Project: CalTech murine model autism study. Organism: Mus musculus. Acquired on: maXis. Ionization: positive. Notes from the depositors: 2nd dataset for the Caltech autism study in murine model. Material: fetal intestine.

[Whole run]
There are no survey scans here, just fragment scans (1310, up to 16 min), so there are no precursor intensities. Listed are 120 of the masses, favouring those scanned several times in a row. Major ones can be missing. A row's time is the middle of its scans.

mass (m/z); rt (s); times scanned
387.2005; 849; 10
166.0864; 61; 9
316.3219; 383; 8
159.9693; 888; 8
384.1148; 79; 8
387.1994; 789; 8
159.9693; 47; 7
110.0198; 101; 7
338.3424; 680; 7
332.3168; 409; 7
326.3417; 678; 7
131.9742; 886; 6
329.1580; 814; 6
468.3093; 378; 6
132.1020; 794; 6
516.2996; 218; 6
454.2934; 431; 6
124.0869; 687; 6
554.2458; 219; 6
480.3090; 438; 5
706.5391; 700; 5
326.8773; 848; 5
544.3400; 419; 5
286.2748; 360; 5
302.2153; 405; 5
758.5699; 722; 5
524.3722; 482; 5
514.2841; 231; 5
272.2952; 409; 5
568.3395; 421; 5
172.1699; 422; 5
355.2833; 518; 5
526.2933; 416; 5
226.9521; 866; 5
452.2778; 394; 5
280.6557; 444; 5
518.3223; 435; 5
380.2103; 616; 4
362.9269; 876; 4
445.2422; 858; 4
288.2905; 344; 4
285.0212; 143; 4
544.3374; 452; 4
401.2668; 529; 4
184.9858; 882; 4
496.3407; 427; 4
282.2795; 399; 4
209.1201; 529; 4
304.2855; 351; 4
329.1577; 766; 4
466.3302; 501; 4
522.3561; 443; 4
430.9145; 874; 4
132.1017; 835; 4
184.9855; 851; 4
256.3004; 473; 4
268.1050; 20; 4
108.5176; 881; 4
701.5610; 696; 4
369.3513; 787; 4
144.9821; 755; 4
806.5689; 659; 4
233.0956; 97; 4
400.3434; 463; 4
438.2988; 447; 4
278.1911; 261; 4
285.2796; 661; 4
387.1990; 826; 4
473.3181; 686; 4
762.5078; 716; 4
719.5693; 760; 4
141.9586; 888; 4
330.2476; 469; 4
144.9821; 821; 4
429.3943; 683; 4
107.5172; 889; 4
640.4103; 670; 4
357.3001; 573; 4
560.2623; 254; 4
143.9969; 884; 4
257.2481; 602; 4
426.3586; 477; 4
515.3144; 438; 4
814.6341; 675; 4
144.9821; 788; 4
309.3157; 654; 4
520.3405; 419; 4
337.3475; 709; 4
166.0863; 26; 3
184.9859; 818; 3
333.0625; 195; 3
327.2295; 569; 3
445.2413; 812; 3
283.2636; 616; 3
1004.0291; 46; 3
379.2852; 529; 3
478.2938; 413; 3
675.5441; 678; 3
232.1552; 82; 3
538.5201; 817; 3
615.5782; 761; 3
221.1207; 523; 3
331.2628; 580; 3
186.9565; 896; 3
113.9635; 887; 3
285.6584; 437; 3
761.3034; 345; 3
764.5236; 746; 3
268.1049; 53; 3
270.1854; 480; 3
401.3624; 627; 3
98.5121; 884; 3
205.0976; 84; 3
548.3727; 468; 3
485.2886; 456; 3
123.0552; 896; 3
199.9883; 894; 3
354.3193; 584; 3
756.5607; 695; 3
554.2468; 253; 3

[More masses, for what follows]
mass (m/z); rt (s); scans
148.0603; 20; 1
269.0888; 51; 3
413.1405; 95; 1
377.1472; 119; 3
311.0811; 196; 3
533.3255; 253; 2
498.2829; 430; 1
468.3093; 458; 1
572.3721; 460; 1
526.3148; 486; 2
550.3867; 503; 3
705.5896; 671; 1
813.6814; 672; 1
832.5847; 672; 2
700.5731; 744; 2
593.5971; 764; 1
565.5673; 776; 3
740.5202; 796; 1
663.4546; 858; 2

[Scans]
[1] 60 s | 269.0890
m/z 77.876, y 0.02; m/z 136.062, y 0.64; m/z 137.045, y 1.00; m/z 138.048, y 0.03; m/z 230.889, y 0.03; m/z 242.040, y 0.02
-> Best structure, with high confidence: Inosine, O=c1nc[nH]c2c1ncn2C1OC(CO)C(O)C1O (C10H12N4O5, [M+H]+). (p = 0.90). Likely class: Purine nucleosides.
Annotated peaks:
  137.045 = C5H5N4O+ (*n1cnc2c(=O)nc[nH]c21)
Possible structures for C10H12N4O5 [M+H]+ (probability):
  0.90 Inosine, O=c1nc[nH]c2c1ncn2C1OC(CO)C(O)C1O
  0.10 none of these

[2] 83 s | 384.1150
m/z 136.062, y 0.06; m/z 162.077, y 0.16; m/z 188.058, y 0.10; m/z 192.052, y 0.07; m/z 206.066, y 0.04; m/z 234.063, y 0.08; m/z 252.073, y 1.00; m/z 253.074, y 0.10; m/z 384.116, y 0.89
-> Level 2: S-N6-succinyladenosine | C14H17N5O8 | [M+H]+ | O=C(O)CC(Nc1ncnc2c1ncn2C1OC(CO)C(O)C1O)C(=O)O. Compound class: Purine nucleosides.
Annotated peaks:
  384.116 = C14H18N5O8+ (precursor)
  252.073 = C9H10N5O4+ (*n1cnc2c(NC(CC(=O)O)C(=O)O)ncnc21)
  234.063 = C9H8N5O3+
  192.052 = C7H6N5O2+
  136.062 = C5H6N5+ protonated adenine

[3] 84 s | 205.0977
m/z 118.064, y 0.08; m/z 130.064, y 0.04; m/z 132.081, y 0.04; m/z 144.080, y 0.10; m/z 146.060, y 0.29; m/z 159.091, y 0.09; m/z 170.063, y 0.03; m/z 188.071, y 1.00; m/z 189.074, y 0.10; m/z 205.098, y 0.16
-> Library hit: Tryptophan; C11H12N2O2; [M+H]+; [nH]1cc(CC(N)C(=O)O)c2ccccc12. The isomer O=C(O)CNCc1c[nH]c2ccccc12 fits about as well. Belongs to Organoheterocyclic compounds > Indoles and derivatives.
Annotated peaks:
  205.098 = C11H13N2O2+ (precursor)
  188.071 = C11H10NO2+
  159.091 = C10H11N2+
  146.060 = C9H8NO+
  144.080 = C10H10N+
  132.081 = C9H10N+

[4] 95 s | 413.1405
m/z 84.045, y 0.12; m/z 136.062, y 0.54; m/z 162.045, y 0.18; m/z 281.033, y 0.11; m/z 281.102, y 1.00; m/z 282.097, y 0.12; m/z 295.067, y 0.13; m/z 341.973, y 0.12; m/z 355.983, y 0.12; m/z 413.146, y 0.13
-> Tentatively N6-Threonylcarbamoyladenosine, CC(O)C(NC(=O)Nc1ncnc2c1ncn2C1OC(CO)C(O)C1O)C(=O)O (C15H20N6O8, [M+H]+). (p = 0.51). Likely class: Purine nucleosides.
Annotated peaks:
  295.067 = C11H11N4O6+
  136.062 = C5H6N5+
  84.045 = C4H6NO+
Possible structures for C15H20N6O8 [M+H]+ (probability):
  0.51 N6-Threonylcarbamoyladenosine, CC(O)C(NC(=O)Nc1ncnc2c1ncn2C1OC(CO)C(O)C1O)C(=O)O
  0.06 CC(O)C(NC(=O)Nc1ncnc2c1ncn2C1(O)COC(CO)C1O)C(=O)O
  0.06 CC(O)C(NC(=O)Nc1ncnc2c1ncn2C1(CO)OCC(O)C1O)C(=O)O
  0.37 none of these

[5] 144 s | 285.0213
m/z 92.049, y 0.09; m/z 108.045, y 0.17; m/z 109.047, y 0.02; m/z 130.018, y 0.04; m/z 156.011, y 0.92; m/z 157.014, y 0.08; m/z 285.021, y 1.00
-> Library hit: Sulfachloropyridazine; C10H9ClN4O2S; [M+H]+; Nc1ccc(S(=O)(=O)Nc2ccc(Cl)nn2)cc1. The spectrum does not separate it from Sulfaclozine (Nc1ccc(S(=O)(=O)Nc2cncc(Cl)n2)cc1). Belongs to Benzene and substituted derivatives.
Annotated peaks:
  285.021 = C10H10ClN4O2S+ (precursor)
  156.011 = C6H6NO2S+
  108.045 = C6H6NO+
  92.049 = C6H6N+

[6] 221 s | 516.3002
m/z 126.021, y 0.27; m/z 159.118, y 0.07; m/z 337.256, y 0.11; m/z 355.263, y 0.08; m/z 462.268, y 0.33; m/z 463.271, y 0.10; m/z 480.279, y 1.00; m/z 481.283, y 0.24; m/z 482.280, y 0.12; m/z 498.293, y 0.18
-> Level 2: taurohyocholic acid | C26H45NO7S | [M+H]+ | CC(CCC(=O)NCCS(=O)(=O)O)C1CCC2C3C(O)C(O)C4CC(O)CCC4(C)C3CCC12C. Belongs to Lipids and lipid-like molecules / Steroids and steroid derivatives.
Annotated peaks:
  480.279 = C26H42NO5S+
  462.268 = C26H40NO4S+
  355.263 = C24H35O2+
  337.256 = C21H37OS+
  126.021 = C2H8NO3S+

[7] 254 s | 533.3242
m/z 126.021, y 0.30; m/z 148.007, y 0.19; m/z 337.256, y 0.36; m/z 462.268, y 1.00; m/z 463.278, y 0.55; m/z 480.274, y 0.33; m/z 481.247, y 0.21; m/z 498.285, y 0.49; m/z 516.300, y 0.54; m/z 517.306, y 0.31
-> [M+NH4]+ of C26H45NO7S; probably Taurocholic acid, CC(CCC(=O)NCCS(=O)(=O)O)C1CCC2C3C(O)CC4CC(O)CCC4(C)C3CC(O)C12C or a near isomer. (p = 0.79). Likely class: Steroids and steroid derivatives.
Annotated peaks:
  517.306 = C26H47NO7S+•
  516.300 = C26H46NO7S+
  462.268 = C26H40NO4S+
  337.256 = C21H37OS+
  148.007 = C4H6NO3S+
Possible structures for C26H45NO7S [M+NH4]+ (probability):
  0.21 Taurocholic acid, CC(CCC(=O)NCCS(=O)(=O)O)C1CCC2C3C(O)CC4CC(O)CCC4(C)C3CC(O)C12C
  0.09 CC(CCC(=O)NCCS(=O)(=O)O)C1CCC2C3(O)CCC4CC(O)CCC4(C)C3CC(O)C12C
  0.05 CC(CCC(=O)NCCS(=O)(=O)O)C1CCC2C3C(O)CC4CC(O)CCC4(C)C3(O)CCC12C
  0.05 CC1CC(O)CC2CC(O)C3C(CC(O)C4(C)C(C(C)CCC(=O)NCCS(=O)(=O)O)CCC34)C12
  0.04 CC(CCC(=O)NCCS(=O)(=O)O)C1C(O)CC2C3C(O)CC4CC(O)CCC4(C)C3CCC21C
  0.56 none of these

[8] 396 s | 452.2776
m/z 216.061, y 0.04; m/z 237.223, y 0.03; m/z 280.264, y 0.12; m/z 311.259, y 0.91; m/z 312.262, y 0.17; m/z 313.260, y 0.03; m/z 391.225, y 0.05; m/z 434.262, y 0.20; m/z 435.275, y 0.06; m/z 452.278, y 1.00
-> Fragments are those of a lysophosphatidylethanolamine. Mass fits LPE 16:1, C21H42NO7P, as [M+H]+.
Annotated peaks:
  452.278 = C21H43NO7P+ (precursor)
  391.225 = C19H36O6P+
  311.259 = C19H35O3+
  280.264 = C18H34NO+

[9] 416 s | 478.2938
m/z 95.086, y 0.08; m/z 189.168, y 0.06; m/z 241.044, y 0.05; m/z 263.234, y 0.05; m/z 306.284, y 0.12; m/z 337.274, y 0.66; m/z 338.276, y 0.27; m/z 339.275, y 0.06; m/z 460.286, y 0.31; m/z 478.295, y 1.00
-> Level 3: LPE 18:2 | C23H44NO7P | [M+H]+.
Annotated peaks:
  478.295 = C23H45NO7P+ (precursor)
  337.274 = C21H37O3+
  95.086 = C7H11+

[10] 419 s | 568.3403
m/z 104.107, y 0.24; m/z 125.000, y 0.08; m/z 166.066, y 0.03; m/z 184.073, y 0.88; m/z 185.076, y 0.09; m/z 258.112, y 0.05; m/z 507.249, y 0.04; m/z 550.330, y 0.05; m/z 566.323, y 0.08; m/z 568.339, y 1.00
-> LPC 22:6, C30H50NO7P, [M+H]+; lysophosphatidylcholine by its class-specific fragments.
Annotated peaks:
  568.339 = C30H51NO7P+ (precursor)
  550.330 = C30H49NO6P+
  258.112 = C15H16NO3+
  184.073 = C5H15NO4P+
  125.000 = C2H6O4P+
  104.107 = C5H14NO+

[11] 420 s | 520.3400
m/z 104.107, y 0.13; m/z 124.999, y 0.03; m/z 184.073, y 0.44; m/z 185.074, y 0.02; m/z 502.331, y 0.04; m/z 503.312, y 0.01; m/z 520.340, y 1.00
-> lysophosphatidylcholine; LPC 18:2; C26H50NO7P; [M+H]+.
Annotated peaks:
  520.340 = C26H51NO7P+ (precursor)
  502.331 = C26H49NO6P+
  184.073 = C5H15NO4P+
  124.999 = C2H6O4P+
  104.107 = C5H14NO+

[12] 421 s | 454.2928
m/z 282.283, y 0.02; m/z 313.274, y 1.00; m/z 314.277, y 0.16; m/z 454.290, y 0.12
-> Lipid: LPE 16:0 (C21H44NO7P, [M+H]+). Branching and the place of the chain on the backbone are not determined.
Annotated peaks:
  454.290 = C21H45NO7P+ (precursor)
  313.274 = C19H37O3+

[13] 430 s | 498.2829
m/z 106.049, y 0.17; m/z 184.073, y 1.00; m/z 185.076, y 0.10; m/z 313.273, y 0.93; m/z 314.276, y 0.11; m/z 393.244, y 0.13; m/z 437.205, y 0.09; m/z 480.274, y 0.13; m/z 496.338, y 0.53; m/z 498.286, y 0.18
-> Tentatively the lipid LPS 16:0 (C22H44NO9P, [M+H]+). (p = 0.66).
Annotated peaks:
  498.286 = C22H45NO9P+ (precursor)
  480.274 = C22H43NO8P+
  313.273 = C19H37O3+
  184.073 = C5H15NO4P+
  106.049 = C3H8NO3+

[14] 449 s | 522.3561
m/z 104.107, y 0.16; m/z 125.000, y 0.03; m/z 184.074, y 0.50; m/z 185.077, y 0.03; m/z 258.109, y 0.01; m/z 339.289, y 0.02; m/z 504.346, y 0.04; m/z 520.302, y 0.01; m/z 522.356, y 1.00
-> [M+H]+ of LPC 18:1, C26H52NO7P (rule-based lipid annotation).
Annotated peaks:
  522.356 = C26H53NO7P+ (precursor)
  504.346 = C26H51NO6P+
  184.074 = C5H15NO4P+
  125.000 = C2H6O4P+
  104.107 = C5H14NO+

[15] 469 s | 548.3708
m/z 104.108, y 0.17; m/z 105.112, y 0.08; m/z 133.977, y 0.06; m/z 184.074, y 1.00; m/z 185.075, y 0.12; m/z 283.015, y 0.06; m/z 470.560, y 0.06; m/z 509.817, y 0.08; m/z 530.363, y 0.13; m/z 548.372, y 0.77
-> [M+H]+ of LPC 20:2, C28H54NO7P (rule-based lipid annotation).
Annotated peaks:
  548.372 = C28H55NO7P+ (precursor)
  530.363 = C28H53NO6P+
  184.074 = C5H15NO4P+

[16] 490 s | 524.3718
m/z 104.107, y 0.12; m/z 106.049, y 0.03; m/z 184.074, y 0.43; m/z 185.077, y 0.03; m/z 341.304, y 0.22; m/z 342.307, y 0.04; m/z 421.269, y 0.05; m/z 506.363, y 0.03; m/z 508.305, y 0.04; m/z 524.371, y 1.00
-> Fragments are those of a lysophosphatidylcholine. Mass fits LPC 18:0, C26H54NO7P, as [M+H]+.
Annotated peaks:
  524.371 = C26H55NO7P+ (precursor)
  341.304 = C21H41O3+
  184.074 = C5H15NO4P+
  104.107 = C5H14NO+

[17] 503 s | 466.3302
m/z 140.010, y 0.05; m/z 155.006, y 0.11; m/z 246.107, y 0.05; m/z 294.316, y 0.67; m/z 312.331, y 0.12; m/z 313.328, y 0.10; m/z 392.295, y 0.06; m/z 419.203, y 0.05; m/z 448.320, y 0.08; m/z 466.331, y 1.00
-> Likely the lipid LPE O-18:1 (C23H48NO6P, [M+H]+). (p = 0.74).
Annotated peaks:
  466.331 = C23H49NO6P+ (precursor)
  448.320 = C23H47NO5P+
  294.316 = C20H40N+
  140.010 = C2H7NO4P+

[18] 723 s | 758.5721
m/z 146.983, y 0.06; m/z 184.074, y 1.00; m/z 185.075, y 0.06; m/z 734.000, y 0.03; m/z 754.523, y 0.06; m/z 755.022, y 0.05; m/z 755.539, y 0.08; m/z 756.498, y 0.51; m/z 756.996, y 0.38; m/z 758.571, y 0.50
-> Lipid PC 34:2 (C42H80NO8P, [M+H]+); chains and positions are not fixed. (p = 0.93).
Annotated peaks:
  758.571 = C42H81NO8P+ (precursor)
  184.074 = C5H15NO4P+

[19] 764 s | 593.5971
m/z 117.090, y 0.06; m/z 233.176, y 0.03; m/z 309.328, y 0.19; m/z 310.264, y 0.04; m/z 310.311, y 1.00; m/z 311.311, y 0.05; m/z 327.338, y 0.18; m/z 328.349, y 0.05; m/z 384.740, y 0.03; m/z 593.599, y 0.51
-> Tentatively CCCCCCCCCCCCCCCCCC(=O)NCCNC(=O)CCCCCCCCCCCCCCCCC or a related isomer (C38H76N2O2, [M+H]+). A better scan would help confirm this. (p = 0.69).
Annotated peaks:
  593.599 = C38H77N2O2+ (precursor)
  327.338 = C20H43N2O+
  310.311 = C20H40NO+
  117.090 = C6H13O2+

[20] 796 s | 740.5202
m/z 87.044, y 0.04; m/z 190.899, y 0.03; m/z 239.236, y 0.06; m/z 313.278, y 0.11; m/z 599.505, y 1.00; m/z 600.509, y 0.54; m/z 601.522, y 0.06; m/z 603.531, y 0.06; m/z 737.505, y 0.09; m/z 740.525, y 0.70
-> Level 3: PE 36:4 | C41H74NO8P | [M+H]+. Sum composition; the individual chains are not resolved.
Annotated peaks:
  740.525 = C41H75NO8P+ (precursor)
  603.531 = C39H71O4+
  600.509 = C35H71NO4P+
  599.505 = C39H67O4+
  239.236 = C16H31O+
  87.044 = C4H7O2+

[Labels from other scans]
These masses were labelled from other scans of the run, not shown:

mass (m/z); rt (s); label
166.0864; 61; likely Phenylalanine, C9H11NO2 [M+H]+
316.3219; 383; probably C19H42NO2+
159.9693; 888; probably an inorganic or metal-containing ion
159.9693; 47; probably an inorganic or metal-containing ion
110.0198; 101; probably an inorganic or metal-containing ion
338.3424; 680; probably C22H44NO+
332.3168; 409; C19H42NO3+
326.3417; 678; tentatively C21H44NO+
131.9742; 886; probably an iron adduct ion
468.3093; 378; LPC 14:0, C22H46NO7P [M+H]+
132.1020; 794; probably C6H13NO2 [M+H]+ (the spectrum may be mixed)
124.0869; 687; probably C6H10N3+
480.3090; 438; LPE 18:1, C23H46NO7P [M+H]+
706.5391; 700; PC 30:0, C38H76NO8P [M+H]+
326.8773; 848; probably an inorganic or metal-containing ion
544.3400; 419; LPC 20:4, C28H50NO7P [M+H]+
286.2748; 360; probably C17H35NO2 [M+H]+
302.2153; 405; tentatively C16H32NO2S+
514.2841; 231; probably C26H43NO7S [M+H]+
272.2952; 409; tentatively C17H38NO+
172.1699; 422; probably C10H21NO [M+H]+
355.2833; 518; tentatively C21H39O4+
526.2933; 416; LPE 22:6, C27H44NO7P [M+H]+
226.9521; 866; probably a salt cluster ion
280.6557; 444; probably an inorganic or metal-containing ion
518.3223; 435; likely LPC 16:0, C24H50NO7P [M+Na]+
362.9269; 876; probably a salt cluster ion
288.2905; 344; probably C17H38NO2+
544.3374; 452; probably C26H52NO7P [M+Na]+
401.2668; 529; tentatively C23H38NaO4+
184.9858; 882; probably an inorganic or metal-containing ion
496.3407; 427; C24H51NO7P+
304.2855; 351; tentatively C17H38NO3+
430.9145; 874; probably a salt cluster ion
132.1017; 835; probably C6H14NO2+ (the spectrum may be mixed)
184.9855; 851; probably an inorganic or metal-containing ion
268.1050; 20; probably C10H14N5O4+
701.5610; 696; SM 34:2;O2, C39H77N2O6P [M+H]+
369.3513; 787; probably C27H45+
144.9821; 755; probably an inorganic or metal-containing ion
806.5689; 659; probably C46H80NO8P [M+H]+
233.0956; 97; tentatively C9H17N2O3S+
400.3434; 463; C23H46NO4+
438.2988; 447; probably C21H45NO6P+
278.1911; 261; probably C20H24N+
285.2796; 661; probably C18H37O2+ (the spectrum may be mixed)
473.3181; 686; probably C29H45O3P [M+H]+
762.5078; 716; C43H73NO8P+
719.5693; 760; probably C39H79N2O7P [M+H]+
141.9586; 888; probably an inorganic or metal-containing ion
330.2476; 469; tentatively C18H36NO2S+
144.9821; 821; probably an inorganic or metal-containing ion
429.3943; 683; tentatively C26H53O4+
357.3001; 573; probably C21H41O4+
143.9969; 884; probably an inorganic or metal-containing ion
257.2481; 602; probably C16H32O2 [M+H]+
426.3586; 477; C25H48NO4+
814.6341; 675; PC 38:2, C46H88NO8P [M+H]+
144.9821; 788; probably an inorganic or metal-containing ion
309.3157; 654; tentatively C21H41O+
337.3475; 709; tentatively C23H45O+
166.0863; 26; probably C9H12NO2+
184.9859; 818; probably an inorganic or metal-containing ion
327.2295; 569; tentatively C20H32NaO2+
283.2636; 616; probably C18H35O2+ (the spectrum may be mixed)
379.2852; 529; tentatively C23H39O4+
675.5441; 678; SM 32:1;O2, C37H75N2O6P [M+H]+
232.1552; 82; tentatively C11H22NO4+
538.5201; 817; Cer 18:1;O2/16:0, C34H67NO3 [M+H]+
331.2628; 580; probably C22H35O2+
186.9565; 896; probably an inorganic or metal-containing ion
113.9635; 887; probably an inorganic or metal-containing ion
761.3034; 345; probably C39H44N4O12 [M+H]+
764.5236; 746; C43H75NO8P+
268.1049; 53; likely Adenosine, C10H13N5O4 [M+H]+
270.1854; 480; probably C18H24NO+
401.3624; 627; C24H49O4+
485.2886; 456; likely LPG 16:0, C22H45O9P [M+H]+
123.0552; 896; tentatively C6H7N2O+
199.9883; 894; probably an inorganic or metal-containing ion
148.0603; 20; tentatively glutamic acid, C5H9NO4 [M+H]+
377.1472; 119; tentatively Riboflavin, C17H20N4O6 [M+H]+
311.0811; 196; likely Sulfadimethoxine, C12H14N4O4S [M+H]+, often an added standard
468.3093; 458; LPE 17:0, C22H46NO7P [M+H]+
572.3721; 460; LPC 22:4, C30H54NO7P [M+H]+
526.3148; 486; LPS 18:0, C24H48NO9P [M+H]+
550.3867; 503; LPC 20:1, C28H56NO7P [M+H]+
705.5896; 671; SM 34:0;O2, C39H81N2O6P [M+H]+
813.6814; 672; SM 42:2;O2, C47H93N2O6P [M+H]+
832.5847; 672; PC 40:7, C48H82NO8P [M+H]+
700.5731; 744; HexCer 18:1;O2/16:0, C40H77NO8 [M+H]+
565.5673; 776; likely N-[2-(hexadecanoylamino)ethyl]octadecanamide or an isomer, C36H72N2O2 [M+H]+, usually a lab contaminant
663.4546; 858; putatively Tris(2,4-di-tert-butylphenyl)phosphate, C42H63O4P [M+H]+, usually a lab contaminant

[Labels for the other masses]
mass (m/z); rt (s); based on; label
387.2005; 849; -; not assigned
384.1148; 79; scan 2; putatively S-N6-succinyladenosine, C14H17N5O8 [M+H]+
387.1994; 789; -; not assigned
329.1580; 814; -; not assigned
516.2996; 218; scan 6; putatively taurohyocholic acid, C26H45NO7S [M+H]+
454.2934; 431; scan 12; LPE 16:0, C21H44NO7P [M+H]+
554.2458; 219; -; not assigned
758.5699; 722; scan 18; PC 34:2, C42H80NO8P [M+H]+
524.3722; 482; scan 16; LPC 18:0, C26H54NO7P [M+H]+
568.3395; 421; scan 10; LPC 22:6, C30H50NO7P [M+H]+
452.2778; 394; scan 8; LPE 16:1, C21H42NO7P [M+H]+
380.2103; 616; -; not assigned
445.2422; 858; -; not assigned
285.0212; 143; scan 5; putatively Sulfachloropyridazine or an isomer, C10H9ClN4O2S [M+H]+, often an added standard
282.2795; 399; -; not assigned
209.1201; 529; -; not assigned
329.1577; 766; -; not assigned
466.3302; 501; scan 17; likely LPE O-18:1, C23H48NO6P [M+H]+
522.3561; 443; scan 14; LPC 18:1, C26H52NO7P [M+H]+
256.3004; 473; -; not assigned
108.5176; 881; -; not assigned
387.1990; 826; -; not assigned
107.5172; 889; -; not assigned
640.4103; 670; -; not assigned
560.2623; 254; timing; probably [M+2Na-H]+ of the molecule that gives 533.3255 (likely Taurocholic acid or an isomer)
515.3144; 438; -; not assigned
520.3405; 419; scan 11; LPC 18:2, C26H50NO7P [M+H]+
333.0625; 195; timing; probably [M+Na]+ of the molecule that gives 311.0811 (likely Sulfadimethoxine), often an added standard
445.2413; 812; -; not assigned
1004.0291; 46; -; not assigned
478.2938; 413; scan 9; LPE 18:2, C23H44NO7P [M+H]+
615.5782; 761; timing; probably [M+Na]+ of the molecule that gives 593.5971 (C38H76N2O2), usually a lab contaminant
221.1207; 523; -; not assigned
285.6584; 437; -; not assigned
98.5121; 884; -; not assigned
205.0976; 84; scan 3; putatively Tryptophan or an isomer, C11H12N2O2 [M+H]+
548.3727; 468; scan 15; LPC 20:2, C28H54NO7P [M+H]+
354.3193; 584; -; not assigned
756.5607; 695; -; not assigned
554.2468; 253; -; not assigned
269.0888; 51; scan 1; Inosine, C10H12N4O5 [M+H]+
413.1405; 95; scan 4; tentatively N6-Threonylcarbamoyladenosine, C15H20N6O8 [M+H]+
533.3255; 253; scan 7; likely Taurocholic acid or an isomer, C26H45NO7S [M+NH4]+
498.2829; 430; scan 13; tentatively LPS 16:0, C22H44NO9P [M+H]+
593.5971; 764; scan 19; tentatively CCCCCCCCCCCCCCCCCC(=O)NCCNC(=O)CCCCCCCCCCCCCCCCC or an isomer, C38H76N2O2 [M+H]+, usually a lab contaminant
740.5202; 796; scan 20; PE 36:4, C41H74NO8P [M+H]+

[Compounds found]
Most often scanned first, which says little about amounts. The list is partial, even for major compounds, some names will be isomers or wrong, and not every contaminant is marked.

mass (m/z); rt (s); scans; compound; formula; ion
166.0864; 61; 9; likely Phenylalanine; C9H11NO2; [M+H]+
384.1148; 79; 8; putatively S-N6-succinyladenosine; C14H17N5O8; [M+H]+
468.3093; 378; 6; LPC 14:0; C22H46NO7P; [M+H]+
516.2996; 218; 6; putatively taurohyocholic acid; C26H45NO7S; [M+H]+
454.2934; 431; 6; LPE 16:0; C21H44NO7P; [M+H]+
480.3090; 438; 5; LPE 18:1; C23H46NO7P; [M+H]+
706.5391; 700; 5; PC 30:0; C38H76NO8P; [M+H]+
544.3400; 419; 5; LPC 20:4; C28H50NO7P; [M+H]+
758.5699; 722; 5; PC 34:2; C42H80NO8P; [M+H]+
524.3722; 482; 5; LPC 18:0; C26H54NO7P; [M+H]+
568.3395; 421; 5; LPC 22:6; C30H50NO7P; [M+H]+
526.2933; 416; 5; LPE 22:6; C27H44NO7P; [M+H]+
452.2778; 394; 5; LPE 16:1; C21H42NO7P; [M+H]+
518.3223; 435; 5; likely LPC 16:0; C24H50NO7P; [M+Na]+
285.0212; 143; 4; putatively Sulfachloropyridazine or an isomer, often an added standard; C10H9ClN4O2S; [M+H]+
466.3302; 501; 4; likely LPE O-18:1; C23H48NO6P; [M+H]+
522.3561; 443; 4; LPC 18:1; C26H52NO7P; [M+H]+
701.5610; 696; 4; SM 34:2;O2; C39H77N2O6P; [M+H]+
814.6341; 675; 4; PC 38:2; C46H88NO8P; [M+H]+
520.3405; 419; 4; LPC 18:2; C26H50NO7P; [M+H]+
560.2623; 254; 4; likely Taurocholic acid or an isomer; C26H45NO7S; probably [M+2Na-H]+
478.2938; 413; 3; LPE 18:2; C23H44NO7P; [M+H]+
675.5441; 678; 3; SM 32:1;O2; C37H75N2O6P; [M+H]+
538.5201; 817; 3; Cer 18:1;O2/16:0; C34H67NO3; [M+H]+
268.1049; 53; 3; likely Adenosine; C10H13N5O4; [M+H]+
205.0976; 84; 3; putatively Tryptophan or an isomer; C11H12N2O2; [M+H]+
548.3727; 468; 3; LPC 20:2; C28H54NO7P; [M+H]+
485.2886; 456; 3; likely LPG 16:0; C22H45O9P; [M+H]+
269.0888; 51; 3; Inosine; C10H12N4O5; [M+H]+
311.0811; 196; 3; likely Sulfadimethoxine, often an added standard; C12H14N4O4S; [M+H]+
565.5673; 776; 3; likely N-[2-(hexadecanoylamino)ethyl]octadecanamide or an isomer, usually a lab contaminant; C36H72N2O2; [M+H]+
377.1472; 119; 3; tentatively Riboflavin; C17H20N4O6; [M+H]+
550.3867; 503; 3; LPC 20:1; C28H56NO7P; [M+H]+
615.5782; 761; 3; tentatively CCCCCCCCCCCCCCCCCC(=O)NCCNC(=O)CCCCCCCCCCCCCCCCC or an isomer, usually a lab contaminant; C38H76N2O2; probably [M+Na]+
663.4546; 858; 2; putatively Tris(2,4-di-tert-butylphenyl)phosphate, usually a lab contaminant; C42H63O4P; [M+H]+
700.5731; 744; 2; HexCer 18:1;O2/16:0; C40H77NO8; [M+H]+
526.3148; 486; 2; LPS 18:0; C24H48NO9P; [M+H]+
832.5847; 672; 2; PC 40:7; C48H82NO8P; [M+H]+
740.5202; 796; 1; PE 36:4; C41H74NO8P; [M+H]+
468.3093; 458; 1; LPE 17:0; C22H46NO7P; [M+H]+
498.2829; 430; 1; tentatively LPS 16:0; C22H44NO9P; [M+H]+
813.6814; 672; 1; SM 42:2;O2; C47H93N2O6P; [M+H]+
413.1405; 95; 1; tentatively N6-Threonylcarbamoyladenosine; C15H20N6O8; [M+H]+
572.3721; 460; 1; LPC 22:4; C30H54NO7P; [M+H]+
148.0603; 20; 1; tentatively glutamic acid; C5H9NO4; [M+H]+
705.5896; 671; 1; SM 34:0;O2; C39H81N2O6P; [M+H]+